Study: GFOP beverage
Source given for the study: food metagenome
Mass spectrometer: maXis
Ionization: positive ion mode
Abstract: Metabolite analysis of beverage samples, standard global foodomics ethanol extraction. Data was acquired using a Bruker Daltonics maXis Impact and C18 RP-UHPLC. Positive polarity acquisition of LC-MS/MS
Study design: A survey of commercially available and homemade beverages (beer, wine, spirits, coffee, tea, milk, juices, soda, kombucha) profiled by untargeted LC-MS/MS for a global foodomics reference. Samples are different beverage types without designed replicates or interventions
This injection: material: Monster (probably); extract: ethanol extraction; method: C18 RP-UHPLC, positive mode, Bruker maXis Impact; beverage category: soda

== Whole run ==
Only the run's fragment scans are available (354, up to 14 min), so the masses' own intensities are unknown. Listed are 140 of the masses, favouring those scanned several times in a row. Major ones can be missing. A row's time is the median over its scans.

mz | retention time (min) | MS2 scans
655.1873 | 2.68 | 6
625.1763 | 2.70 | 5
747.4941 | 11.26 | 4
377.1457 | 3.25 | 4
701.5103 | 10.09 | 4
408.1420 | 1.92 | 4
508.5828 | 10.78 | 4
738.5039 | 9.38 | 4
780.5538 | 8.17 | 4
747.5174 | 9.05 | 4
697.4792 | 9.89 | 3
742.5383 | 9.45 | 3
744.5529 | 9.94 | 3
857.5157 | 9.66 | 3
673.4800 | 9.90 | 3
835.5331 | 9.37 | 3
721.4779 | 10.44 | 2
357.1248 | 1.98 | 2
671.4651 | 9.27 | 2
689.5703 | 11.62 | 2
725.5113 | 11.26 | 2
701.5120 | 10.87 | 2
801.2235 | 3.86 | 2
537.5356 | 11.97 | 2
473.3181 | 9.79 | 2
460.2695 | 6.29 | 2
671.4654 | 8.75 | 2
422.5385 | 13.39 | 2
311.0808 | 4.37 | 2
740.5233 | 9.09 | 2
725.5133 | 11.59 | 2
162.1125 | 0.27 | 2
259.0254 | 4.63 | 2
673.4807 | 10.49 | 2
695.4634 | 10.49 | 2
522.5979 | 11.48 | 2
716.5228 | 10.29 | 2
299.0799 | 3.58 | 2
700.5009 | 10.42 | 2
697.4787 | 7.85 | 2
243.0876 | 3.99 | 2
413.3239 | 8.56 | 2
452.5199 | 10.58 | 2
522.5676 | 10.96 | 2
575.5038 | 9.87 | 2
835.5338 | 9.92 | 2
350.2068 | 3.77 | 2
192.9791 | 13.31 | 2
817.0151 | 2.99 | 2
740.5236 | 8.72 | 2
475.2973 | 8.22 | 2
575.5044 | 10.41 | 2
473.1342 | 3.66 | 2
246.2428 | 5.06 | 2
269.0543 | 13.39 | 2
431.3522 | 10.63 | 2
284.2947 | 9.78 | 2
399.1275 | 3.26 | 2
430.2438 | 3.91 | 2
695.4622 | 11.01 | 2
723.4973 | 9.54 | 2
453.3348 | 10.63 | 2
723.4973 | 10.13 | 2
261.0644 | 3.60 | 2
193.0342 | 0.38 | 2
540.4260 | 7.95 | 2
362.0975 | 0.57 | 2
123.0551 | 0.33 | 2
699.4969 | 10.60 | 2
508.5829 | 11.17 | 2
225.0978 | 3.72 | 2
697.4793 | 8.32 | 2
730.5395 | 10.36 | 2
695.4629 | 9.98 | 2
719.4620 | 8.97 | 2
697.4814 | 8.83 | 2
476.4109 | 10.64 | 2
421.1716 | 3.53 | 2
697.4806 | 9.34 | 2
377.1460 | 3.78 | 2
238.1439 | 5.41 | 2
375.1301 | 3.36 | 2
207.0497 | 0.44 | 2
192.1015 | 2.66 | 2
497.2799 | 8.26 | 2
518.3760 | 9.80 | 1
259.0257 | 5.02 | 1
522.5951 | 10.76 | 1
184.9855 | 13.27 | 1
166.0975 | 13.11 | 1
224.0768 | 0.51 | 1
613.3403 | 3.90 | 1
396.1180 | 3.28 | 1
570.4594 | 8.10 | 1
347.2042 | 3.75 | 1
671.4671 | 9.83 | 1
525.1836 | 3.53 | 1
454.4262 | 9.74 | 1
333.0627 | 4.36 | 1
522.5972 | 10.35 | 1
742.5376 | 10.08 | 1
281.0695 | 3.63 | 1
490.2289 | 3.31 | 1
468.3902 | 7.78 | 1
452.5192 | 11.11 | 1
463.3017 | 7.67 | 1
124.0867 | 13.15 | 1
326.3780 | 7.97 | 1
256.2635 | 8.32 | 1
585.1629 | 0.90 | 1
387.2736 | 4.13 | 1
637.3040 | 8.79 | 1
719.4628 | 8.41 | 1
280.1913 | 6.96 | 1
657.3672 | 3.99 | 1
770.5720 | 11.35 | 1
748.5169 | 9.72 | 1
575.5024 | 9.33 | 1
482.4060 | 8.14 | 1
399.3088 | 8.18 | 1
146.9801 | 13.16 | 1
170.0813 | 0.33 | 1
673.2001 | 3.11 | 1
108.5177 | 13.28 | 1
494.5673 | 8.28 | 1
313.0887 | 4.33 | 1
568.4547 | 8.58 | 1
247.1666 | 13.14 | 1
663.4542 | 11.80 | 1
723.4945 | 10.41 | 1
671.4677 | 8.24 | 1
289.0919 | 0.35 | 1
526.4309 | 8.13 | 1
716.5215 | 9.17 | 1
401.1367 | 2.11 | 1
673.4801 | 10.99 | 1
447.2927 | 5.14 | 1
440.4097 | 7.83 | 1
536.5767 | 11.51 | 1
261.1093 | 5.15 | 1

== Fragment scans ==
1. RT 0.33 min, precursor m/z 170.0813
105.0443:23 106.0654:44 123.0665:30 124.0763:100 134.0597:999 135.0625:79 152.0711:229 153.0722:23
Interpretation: [M+H]+, C8H11NO3, Cc1ncc(CO)c(CO)c1O, pyridoxine [level 2].
Peaks:
  106.0654 = C7H8N+ (loss of CH2O2 + H2O)
  124.0763 = C7H10NO+ (loss of CH2O2)
  134.0597 = C8H8NO+ (loss of 2 H2O)
  152.0711 = C8H10NO2+ (loss of H2O)

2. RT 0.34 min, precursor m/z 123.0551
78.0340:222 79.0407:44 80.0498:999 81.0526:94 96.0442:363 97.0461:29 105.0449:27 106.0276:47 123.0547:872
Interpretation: [M+H]+ of C6H6N2O: Nicotinamide, NC(=O)c1cccnc1. Estimated probability 0.91. Class: Pyridines and derivatives.
Possible structures for C6H6N2O [M+H]+ (probability):
  0.91 Nicotinamide, NC(=O)c1cccnc1
  0.09 other
Peaks:
  78.0340 = C5H4N+ (loss of CH3NO)
  80.0498 = C5H6N+ (loss of HNCO)
  96.0442 = C5H6NO+ (loss of HCN)
  106.0276 = C6H4NO+ (loss of NH3)
  123.0547 = C6H7N2O+ precursor

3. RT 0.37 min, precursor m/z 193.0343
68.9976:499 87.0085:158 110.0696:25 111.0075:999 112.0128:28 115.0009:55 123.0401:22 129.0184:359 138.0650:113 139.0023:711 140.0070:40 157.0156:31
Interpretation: [M+H]+, C6H8O7, C(=O)(O)C(O)(CC(=O)O)CC(=O)O, Citric acid [level 2]. (Organic acids and derivatives / Carboxylic acids and derivatives).
Peaks:
  68.9976 = C3HO2+ (loss of C3H8O5)
  87.0085 = C3H3O3+ (loss of C3H6O4)
  111.0075 = C5H3O3+
  129.0184 = C5H5O4+ (loss of CH2O2 + H2O)

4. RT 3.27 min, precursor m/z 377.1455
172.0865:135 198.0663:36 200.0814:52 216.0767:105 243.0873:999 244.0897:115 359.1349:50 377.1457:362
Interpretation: Riboflavin, C17H20N4O6, [M+H]+, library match (level 2). SMILES Cc1cc2nc3c(=O)[nH]c(=O)nc-3n(CC(O)C(O)C(O)CO)c2cc1C.
Peaks:
  172.0865 = C10H10N3+
  198.0663 = C11H8N3O+ (loss of C6H13NO5)
  200.0814 = C11H10N3O+ (loss of C6H11NO5)
  243.0873 = C12H11N4O2+ (*n1c2nc(=O)[nH]c(=O)c-2nc2cc(C)c(C)cc21)
  359.1349 = C17H19N4O5+ (loss of H2O)
  377.1457 = C17H21N4O6+ precursor

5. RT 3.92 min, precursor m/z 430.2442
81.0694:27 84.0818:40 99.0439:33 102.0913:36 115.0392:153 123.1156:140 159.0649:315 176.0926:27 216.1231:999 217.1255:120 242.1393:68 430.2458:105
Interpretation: [M+H]+ of C21H35NO8, probably COC(=O)CCC(=O)OCCN1C(C)(C)CC(OC(=O)CCC(=O)OC)CC1(C)C. Estimated probability 0.78. Class: Carboxylic acids and derivatives.
Possible structures for C21H35NO8 [M+H]+ (probability):
  0.78 COC(=O)CCC(=O)OCCN1C(C)(C)CC(OC(=O)CCC(=O)OC)CC1(C)C
  0.22 other
Peaks:
  115.0392 = C5H7O3+ (*C(=O)CCC(=O)OC)
  159.0649 = C7H11O4+ (*CCOC(=O)CCC(=O)OC)
  216.1231 = C10H18NO4+
  242.1393 = C12H20NO4+ (loss of C9H16O4)
  430.2458 = C21H36NO8+ precursor

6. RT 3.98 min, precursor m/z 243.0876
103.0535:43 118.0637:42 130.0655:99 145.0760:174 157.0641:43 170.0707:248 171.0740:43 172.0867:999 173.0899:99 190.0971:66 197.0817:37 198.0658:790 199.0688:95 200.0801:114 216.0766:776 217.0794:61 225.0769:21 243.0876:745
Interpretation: Putatively lumichrome (C12H10N4O2, [M+H]+): Cc1cc2nc3nc(O)nc(O)c3nc2cc1C.
Peaks:
  103.0535 = C8H7+ (loss of C4H4N4O2)
  130.0655 = C9H8N+ (loss of C3H3N3O2)
  145.0760 = C9H9N2+ (loss of C3H2N2O2)
  170.0707 = C10H8N3+ (loss of C2H3NO2)
  172.0867 = C10H10N3+ (loss of C2HNO2)
  197.0817 = C11H9N4+ (loss of CH2O2)
  198.0658 = C11H8N3O+ (loss of CH3NO)
  216.0766 = C11H10N3O2+ (loss of HCN)
  243.0876 = C12H11N4O2+ precursor

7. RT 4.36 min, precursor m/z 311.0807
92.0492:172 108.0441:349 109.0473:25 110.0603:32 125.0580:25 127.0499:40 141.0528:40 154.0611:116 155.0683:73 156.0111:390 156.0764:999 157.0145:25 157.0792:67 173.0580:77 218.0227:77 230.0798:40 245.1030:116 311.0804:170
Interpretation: [M+H]+ of C12H14N4O4S, probably Sulfadimethoxine, COc1cc(NS(=O)(=O)c2ccc(N)cc2)nc(OC)n1. Estimated probability 0.79. Class: Benzene and substituted derivatives.
Possible structures for C12H14N4O4S [M+H]+ (probability):
  0.79 Sulfadimethoxine, COc1cc(NS(=O)(=O)c2ccc(N)cc2)nc(OC)n1
  0.09 sulphamoprine, COc1cc(OC)nc(NS(=O)(=O)c2ccc(N)cc2)n1
  0.05 Sulfadoxine, COc1ncnc(NS(=O)(=O)c2ccc(N)cc2)c1OC
  0.07 other
Peaks:
  92.0492 = C6H6N+ (*c1ccc(N)cc1)
  108.0441 = C6H6NO+
  154.0611 = C6H8N3O2+ (*Nc1cc(OC)nc(OC)n1)
  156.0111 = C6H6NO2S+ (*S(=O)(=O)c1ccc(N)cc1)
  156.0764 = C6H10N3O2+ (*Nc1cc(OC)nc(OC)n1)
  218.0227 = C6H8N3O4S+ (*S(=O)(=O)Nc1cc(OC)nc(OC)n1)
  245.1030 = C12H13N4O2+ (loss of H2O2S)
  311.0804 = C12H15N4O4S+ precursor

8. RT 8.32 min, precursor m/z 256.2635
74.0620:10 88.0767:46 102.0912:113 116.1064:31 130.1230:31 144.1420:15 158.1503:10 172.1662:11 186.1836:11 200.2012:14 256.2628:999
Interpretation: [M+H]+ of C16H33NO; probably amylamine-C11:0, CCCCCCCCCCC(=O)NCCCCC or a near isomer. Estimated probability 0.74. Class: Fatty Acyls.
Peaks:
  102.0912 = C5H12NO+ (loss of C11H22)
  116.1064 = C6H14NO+ (loss of C10H20)
  130.1230 = C7H16NO+ (loss of C9H18)
  200.2012 = C12H26NO+ (loss of C4H8)
  256.2628 = C16H34NO+ precursor

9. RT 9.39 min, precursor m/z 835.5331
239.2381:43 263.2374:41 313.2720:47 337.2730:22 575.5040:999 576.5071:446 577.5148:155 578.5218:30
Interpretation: Ion C43H80O13P+, likely [M+H]+ of C43H79O13P; structure open. Estimated probability 0.94. Class: Glycerophospholipids.
Peaks:
  263.2374 = C18H31O+
  313.2720 = C19H37O3+
  575.5040 = C37H67O4+

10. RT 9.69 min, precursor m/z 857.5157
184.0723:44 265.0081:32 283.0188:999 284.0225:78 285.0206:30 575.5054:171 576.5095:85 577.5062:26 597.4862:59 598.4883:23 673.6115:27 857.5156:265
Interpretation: Ion C43H79NaO13P+, likely [M+Na]+ of C43H79O13P; structure open. Estimated probability 0.99. Class: Glycerophospholipids.
Peaks:
  283.0188 = C6H13NaO9P+
  857.5156 = C43H79NaO13P+ precursor

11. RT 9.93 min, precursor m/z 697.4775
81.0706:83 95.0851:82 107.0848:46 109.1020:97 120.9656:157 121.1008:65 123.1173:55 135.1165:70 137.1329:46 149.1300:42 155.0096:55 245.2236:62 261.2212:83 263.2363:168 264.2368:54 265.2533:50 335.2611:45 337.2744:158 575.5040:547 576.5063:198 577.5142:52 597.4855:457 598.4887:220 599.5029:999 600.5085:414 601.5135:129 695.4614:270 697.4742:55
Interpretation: Ion C39H70O8P+, likely [M+H]+ of C39H69O8P; structure open. Estimated probability 0.89. Class: Glycerophospholipids.
Peaks:
  81.0706 = C6H9+
  95.0851 = C7H11+
  107.0848 = C8H11+
  109.1020 = C8H13+
  121.1008 = C9H13+
  123.1173 = C9H15+
  135.1165 = C10H15+
  137.1329 = C10H17+
  155.0096 = C3H8O5P+
  261.2212 = C18H29O+
  263.2363 = C18H31O+
  337.2744 = C21H37O3+
  575.5040 = C37H67O4+ (loss of C2H3O4P)
  597.4855 = C39H65O4+
  599.5029 = C39H67O4+ (loss of H3PO4)
  697.4742 = C39H70O8P+ precursor

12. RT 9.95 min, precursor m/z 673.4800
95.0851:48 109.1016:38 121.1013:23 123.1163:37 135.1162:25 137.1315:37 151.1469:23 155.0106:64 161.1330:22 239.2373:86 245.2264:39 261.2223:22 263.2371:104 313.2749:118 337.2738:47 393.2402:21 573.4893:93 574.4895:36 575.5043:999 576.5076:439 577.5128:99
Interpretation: Ion C37H70O8P+, likely [M+H]+ of C37H69O8P; structure open. Estimated probability 0.99. Class: Glycerophospholipids.
Peaks:
  95.0851 = C7H11+
  155.0106 = C3H8O5P+
  239.2373 = C16H31O+
  263.2371 = C18H31O+
  337.2738 = C21H37O3+
  575.5043 = C37H67O4+ (loss of H3PO4)

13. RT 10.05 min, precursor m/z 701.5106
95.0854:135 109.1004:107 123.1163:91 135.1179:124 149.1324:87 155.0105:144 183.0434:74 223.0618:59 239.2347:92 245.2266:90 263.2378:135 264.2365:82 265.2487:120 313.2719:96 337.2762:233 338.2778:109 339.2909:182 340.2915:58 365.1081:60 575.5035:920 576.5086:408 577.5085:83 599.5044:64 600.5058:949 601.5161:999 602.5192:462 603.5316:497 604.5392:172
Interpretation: Tentatively CCCCCC=CCC=CCCCCCCCC(=O)OCC(COP(=O)(O)OCC)OC(=O)CCCCCCCCCCCCCCC or a related isomer (C39H73O8P, [M+H]+). Estimated probability 0.52. Class: Glycerophospholipids.
Peaks:
  95.0854 = C7H11+
  109.1004 = C8H13+
  123.1163 = C9H15+
  149.1324 = C11H17+
  155.0105 = C3H8O5P+
  183.0434 = C12H7O2+
  245.2266 = C18H29+
  313.2719 = C19H37O3+
  575.5035 = C37H67O4+ (loss of C2H7O4P)
  599.5044 = C39H67O4+
  601.5161 = C39H69O4+
  603.5316 = C39H71O4+ (loss of H3PO4)
  604.5392 = C39H72O4+•

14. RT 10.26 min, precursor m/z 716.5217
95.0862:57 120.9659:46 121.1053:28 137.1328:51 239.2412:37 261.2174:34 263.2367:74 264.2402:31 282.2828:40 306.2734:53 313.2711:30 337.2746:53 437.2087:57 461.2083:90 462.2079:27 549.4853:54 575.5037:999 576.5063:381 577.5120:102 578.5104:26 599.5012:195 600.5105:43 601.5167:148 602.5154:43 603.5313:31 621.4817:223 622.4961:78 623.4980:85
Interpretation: PE 34:2, C39H74NO8P, [M+H]+; phosphatidylethanolamine by its class-specific fragments. Sum composition; the individual chains are not resolved.
Peaks:
  95.0862 = C7H11+
  137.1328 = C10H17+
  263.2367 = C18H31O+
  549.4853 = C35H65O4+ (loss of C4H10NO4P)
  575.5037 = C37H67O4+ (loss of C2H8NO4P)
  600.5105 = C35H71NO4P+ (loss of C4H4O4)
  602.5154 = C38H68NO4+
  621.4817 = C34H70O7P+ (loss of C5H5NO)
  622.4961 = C37H69NO4P+ (loss of C2H6O4)
  623.4980 = C34H72O7P+ (loss of C5H3NO)

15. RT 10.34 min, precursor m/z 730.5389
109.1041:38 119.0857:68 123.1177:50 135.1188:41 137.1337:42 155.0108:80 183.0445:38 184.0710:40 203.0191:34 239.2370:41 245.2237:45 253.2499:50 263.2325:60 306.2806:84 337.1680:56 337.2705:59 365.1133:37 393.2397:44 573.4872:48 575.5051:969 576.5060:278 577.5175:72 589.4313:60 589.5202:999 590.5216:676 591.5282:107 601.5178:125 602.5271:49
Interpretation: [M+H]+ of PE 35:2, C40H76NO8P (rule-based lipid annotation).
Peaks:
  119.0857 = C9H11+
  155.0108 = C3H8O5P+
  239.2370 = C16H31O+
  393.2397 = C19H38O6P+
  573.4872 = C37H65O4+
  577.5175 = C37H69O4+ (loss of C3H8NO4P)
  589.5202 = C38H69O4+ (loss of C2H8NO4P)
  601.5178 = C39H69O4+
  602.5271 = C35H73NO4P+ (loss of C5H4O4)

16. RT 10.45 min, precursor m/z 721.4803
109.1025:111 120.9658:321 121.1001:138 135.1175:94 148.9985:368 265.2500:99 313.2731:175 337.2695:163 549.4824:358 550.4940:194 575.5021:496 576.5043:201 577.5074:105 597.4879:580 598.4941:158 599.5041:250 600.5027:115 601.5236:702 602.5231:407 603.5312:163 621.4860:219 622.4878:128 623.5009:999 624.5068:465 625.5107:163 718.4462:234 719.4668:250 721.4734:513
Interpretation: Ion C39H71NaO8P+, likely [M+Na]+ of C39H71O8P; structure open. Estimated probability 0.88. Class: Glycerophospholipids.
Peaks:
  121.1001 = C9H13+
  135.1175 = C10H15+
  265.2500 = C16H34NaO+
  313.2731 = C19H37O3+
  337.2695 = C19H38NaO3+
  549.4824 = C33H66NaO4+ (loss of C6H5O4P)
  623.5009 = C39H68NaO4+ (loss of H3PO4)

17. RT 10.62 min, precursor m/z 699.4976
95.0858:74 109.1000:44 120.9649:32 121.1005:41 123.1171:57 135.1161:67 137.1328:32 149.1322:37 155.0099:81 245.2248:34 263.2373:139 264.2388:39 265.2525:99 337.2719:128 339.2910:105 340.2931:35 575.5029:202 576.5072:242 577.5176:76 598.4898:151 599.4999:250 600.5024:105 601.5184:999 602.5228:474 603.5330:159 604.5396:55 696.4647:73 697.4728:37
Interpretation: [M+H]+ of PA 36:3, C39H71O8P. Estimated probability 0.95.
Peaks:
  95.0858 = C7H11+
  109.1000 = C8H13+
  121.1005 = C9H13+
  123.1171 = C9H15+
  135.1161 = C10H15+
  155.0099 = C3H8O5P+
  263.2373 = C18H31O+
  265.2525 = C18H33O+
  337.2719 = C21H37O3+
  575.5029 = C37H67O4+ (loss of C2H5O4P)
  577.5176 = C37H69O4+ (loss of C2H3O4P)
  599.4999 = C39H67O4+
  601.5184 = C39H69O4+ (loss of H3PO4)
  603.5330 = C39H71O4+ (loss of HO4P)

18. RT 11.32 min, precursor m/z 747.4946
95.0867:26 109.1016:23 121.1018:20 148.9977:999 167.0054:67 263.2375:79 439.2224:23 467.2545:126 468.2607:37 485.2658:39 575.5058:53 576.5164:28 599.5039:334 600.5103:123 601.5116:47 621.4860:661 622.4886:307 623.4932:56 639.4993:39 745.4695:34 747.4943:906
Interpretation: Tentatively CCCCCC=CCC=CCCCCCCCC(=O)OCC(COP(=O)(O)OCC)OC(=O)CCCCCCCC=CCC=CCCCCC or a related isomer (C41H73O8P, [M+Na]+). Estimated probability 0.52. Class: Glycerophospholipids.
Peaks:
  148.9977 = C2H7NaO4P+
  263.2375 = C18H31O+
  467.2545 = C25H40O6P+
  599.5039 = C39H67O4+ (loss of C2H6NaO4P)
  747.4943 = C41H73NaO8P+ precursor

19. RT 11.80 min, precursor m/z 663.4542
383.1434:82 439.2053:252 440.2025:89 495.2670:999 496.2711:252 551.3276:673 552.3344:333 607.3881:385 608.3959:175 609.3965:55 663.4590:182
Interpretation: Level 2: Tris(2,4-di-tert-butylphenyl)phosphate | C42H63O4P | [M+H]+ | CC(C)(C)c1ccc(OP(=O)(Oc2ccc(C(C)(C)C)cc2C(C)(C)C)Oc2ccc(C(C)(C)C)cc2C(C)(C)C)c(C(C)(C)C)c1.
Peaks:
  495.2670 = C30H40O4P+ (loss of C12H24)
  551.3276 = C34H48O4P+ (loss of C8H16)
  552.3344 = C34H49O4P+•
  607.3881 = C38H56O4P+ (loss of C4H8)
  608.3959 = C38H57O4P+•
  663.4590 = C42H64O4P+ precursor

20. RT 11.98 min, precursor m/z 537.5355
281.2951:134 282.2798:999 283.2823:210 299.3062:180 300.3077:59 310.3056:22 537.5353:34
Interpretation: Tentatively N-[2-(hexadecanoylamino)ethyl]hexadecanamide, CCCCCCCCCCCCCCCC(=O)NCCNC(=O)CCCCCCCCCCCCCCC or a related isomer (C34H68N2O2, [M+H]+). Estimated probability 0.68. Class: Fatty Acyls.
Peaks:
  281.2951 = C18H37N2+
  282.2798 = C18H36NO+
  299.3062 = C18H39N2O+
  537.5353 = C34H69N2O2+ precursor

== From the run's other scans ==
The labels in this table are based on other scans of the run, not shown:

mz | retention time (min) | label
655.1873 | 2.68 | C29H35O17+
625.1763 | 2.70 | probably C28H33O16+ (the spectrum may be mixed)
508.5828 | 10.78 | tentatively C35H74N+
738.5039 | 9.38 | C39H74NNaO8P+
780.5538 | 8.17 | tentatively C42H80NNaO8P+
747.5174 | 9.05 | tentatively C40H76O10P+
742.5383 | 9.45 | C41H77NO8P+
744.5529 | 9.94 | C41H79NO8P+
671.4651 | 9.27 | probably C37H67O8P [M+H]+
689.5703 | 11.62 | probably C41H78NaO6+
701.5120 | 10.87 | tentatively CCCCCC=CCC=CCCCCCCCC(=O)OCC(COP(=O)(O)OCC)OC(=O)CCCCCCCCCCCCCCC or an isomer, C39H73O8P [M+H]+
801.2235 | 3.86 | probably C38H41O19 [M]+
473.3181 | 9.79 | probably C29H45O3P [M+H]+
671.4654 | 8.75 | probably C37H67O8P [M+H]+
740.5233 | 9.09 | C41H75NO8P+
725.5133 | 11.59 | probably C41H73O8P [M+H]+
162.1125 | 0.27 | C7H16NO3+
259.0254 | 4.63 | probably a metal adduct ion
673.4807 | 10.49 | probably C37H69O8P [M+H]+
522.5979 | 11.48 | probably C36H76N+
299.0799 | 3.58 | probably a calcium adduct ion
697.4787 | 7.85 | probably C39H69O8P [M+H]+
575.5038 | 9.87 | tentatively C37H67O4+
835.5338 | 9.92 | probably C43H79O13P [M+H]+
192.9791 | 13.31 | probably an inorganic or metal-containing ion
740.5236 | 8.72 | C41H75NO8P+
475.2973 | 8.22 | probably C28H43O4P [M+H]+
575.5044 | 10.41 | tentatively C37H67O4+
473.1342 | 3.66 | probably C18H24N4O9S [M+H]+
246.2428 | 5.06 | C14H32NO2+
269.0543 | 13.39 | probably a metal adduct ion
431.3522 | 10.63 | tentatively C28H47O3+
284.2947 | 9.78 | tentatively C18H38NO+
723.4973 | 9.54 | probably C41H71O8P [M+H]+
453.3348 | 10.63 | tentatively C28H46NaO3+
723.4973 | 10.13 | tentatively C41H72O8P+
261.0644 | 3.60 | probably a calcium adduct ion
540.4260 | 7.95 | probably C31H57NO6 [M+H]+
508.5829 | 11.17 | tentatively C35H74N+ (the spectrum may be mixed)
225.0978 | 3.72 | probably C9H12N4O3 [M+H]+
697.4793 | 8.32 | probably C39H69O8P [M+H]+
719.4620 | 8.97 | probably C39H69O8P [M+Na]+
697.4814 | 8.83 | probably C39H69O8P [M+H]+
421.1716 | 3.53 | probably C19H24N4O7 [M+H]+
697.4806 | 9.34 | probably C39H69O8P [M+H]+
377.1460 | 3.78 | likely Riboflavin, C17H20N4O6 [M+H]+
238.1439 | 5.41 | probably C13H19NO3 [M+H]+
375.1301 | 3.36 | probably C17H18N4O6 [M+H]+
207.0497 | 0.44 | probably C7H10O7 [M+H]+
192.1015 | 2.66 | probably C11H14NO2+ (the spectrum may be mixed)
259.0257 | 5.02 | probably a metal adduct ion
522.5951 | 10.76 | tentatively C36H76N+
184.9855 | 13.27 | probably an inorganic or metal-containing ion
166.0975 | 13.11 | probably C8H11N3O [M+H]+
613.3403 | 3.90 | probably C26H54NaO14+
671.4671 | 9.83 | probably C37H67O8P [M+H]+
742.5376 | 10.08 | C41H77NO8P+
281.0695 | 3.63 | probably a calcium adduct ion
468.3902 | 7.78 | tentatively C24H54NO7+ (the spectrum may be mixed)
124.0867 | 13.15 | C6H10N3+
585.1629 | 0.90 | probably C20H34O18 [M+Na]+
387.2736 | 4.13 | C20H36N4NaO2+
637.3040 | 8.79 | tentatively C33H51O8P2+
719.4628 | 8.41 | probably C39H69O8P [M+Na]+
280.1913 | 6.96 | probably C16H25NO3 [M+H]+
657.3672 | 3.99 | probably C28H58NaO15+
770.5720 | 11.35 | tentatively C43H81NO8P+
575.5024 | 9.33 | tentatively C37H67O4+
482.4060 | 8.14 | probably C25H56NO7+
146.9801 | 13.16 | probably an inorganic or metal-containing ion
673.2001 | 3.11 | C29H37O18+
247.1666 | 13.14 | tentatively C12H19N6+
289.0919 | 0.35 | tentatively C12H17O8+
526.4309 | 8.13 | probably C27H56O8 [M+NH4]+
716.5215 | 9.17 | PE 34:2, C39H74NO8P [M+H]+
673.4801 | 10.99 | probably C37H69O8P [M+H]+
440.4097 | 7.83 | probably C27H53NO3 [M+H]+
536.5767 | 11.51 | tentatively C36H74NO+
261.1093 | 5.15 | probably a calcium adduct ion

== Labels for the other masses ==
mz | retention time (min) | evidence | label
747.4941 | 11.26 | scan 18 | tentatively CCCCCC=CCC=CCCCCCCCC(=O)OCC(COP(=O)(O)OCC)OC(=O)CCCCCCCC=CCC=CCCCCC or an isomer, C41H73O8P [M+Na]+
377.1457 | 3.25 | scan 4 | putatively Riboflavin, C17H20N4O6 [M+H]+
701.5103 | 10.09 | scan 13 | tentatively CCCCCC=CCC=CCCCCCCCC(=O)OCC(COP(=O)(O)OCC)OC(=O)CCCCCCCCCCCCCCC or an isomer, C39H73O8P [M+H]+
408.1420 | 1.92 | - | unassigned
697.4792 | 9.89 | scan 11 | probably C39H69O8P [M+H]+
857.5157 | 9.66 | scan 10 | probably C43H79O13P [M+Na]+
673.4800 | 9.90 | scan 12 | probably C37H69O8P [M+H]+
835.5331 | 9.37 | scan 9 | probably C43H79O13P [M+H]+
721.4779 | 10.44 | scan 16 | probably C39H71O8P [M+Na]+
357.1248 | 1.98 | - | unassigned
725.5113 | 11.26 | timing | probably [M+H]+ of the molecule that gives 747.4941 (C41H73O8P)
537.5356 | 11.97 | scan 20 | tentatively N-[2-(hexadecanoylamino)ethyl]hexadecanamide or an isomer, C34H68N2O2 [M+H]+, usually a lab contaminant
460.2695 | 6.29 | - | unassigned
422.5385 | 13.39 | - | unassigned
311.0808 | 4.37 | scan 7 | likely Sulfadimethoxine, C12H14N4O4S [M+H]+, often an added standard
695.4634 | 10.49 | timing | probably [M+Na]+ of the molecule that gives 673.4807 (C37H69O8P)
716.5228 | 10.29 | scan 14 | PE 34:2, C39H74NO8P [M+H]+
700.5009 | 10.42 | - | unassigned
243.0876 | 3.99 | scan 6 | putatively lumichrome, C12H10N4O2 [M+H]+
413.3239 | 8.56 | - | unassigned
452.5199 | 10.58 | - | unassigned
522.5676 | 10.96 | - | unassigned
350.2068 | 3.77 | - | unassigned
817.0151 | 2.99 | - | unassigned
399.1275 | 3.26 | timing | probably [M+Na]+ of the molecule that gives 377.1457 (putatively Riboflavin)
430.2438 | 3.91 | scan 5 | likely COC(=O)CCC(=O)OCCN1C(C)(C)CC(OC(=O)CCC(=O)OC)CC1(C)C, C21H35NO8 [M+H]+, usually a lab contaminant
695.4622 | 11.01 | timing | probably [M+Na]+ of the molecule that gives 673.4801 (C37H69O8P)
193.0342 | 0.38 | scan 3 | putatively Citric acid, C6H8O7 [M+H]+
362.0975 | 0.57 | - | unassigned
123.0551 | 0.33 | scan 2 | Nicotinamide, C6H6N2O [M+H]+
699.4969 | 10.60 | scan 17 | PA 36:3, C39H71O8P [M+H]+
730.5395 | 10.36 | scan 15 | PE 35:2, C40H76NO8P [M+H]+
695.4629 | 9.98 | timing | probably [M+Na]+ of the molecule that gives 673.4800 (C37H69O8P)
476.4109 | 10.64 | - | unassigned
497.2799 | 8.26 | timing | probably [M+Na]+ of the molecule that gives 475.2973 (C28H43O4P)
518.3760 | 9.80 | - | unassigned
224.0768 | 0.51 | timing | probably [M+NH4]+ of the molecule that gives 207.0497 (C7H10O7)
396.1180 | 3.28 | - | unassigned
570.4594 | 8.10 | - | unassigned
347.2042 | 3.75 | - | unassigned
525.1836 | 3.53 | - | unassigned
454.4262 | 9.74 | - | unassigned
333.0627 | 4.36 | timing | probably [M+Na]+ of the molecule that gives 311.0808 (likely Sulfadimethoxine), often an added standard
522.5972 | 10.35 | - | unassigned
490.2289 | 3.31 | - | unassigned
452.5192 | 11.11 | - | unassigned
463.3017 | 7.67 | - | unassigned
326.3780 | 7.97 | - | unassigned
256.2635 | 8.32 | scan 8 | likely amylamine-C11:0 or an isomer, C16H33NO [M+H]+
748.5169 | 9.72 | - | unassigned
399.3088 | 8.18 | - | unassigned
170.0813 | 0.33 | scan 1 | putatively pyridoxine, C8H11NO3 [M+H]+
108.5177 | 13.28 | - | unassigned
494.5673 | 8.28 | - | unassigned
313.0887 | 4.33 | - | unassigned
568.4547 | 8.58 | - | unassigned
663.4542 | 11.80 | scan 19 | putatively Tris(2,4-di-tert-butylphenyl)phosphate, C42H63O4P [M+H]+, usually a lab contaminant
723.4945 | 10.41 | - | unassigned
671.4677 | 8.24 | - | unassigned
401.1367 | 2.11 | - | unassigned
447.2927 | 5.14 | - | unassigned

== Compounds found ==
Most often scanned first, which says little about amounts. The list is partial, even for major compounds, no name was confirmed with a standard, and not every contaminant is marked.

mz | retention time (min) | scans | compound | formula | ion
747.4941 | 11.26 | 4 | tentatively CCCCCC=CCC=CCCCCCCCC(=O)OCC(COP(=O)(O)OCC)OC(=O)CCCCCCCC=CCC=CCCCCC or an isomer | C41H73O8P | [M+Na]+
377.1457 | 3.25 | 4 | putatively Riboflavin | C17H20N4O6 | [M+H]+
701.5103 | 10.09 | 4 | tentatively CCCCCC=CCC=CCCCCCCCC(=O)OCC(COP(=O)(O)OCC)OC(=O)CCCCCCCCCCCCCCC or an isomer | C39H73O8P | [M+H]+
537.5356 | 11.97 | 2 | tentatively N-[2-(hexadecanoylamino)ethyl]hexadecanamide or an isomer, usually a lab contaminant | C34H68N2O2 | [M+H]+
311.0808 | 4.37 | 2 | likely Sulfadimethoxine, often an added standard | C12H14N4O4S | [M+H]+
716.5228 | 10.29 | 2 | PE 34:2 | C39H74NO8P | [M+H]+
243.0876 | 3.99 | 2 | putatively lumichrome | C12H10N4O2 | [M+H]+
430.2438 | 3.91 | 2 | likely COC(=O)CCC(=O)OCCN1C(C)(C)CC(OC(=O)CCC(=O)OC)CC1(C)C, usually a lab contaminant | C21H35NO8 | [M+H]+
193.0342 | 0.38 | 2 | putatively Citric acid | C6H8O7 | [M+H]+
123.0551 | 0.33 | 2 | Nicotinamide | C6H6N2O | [M+H]+
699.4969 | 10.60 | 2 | PA 36:3 | C39H71O8P | [M+H]+
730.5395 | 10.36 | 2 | PE 35:2 | C40H76NO8P | [M+H]+
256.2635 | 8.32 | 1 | likely amylamine-C11:0 or an isomer | C16H33NO | [M+H]+
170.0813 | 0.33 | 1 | putatively pyridoxine | C8H11NO3 | [M+H]+
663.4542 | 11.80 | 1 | putatively Tris(2,4-di-tert-butylphenyl)phosphate, usually a lab contaminant | C42H63O4P | [M+H]+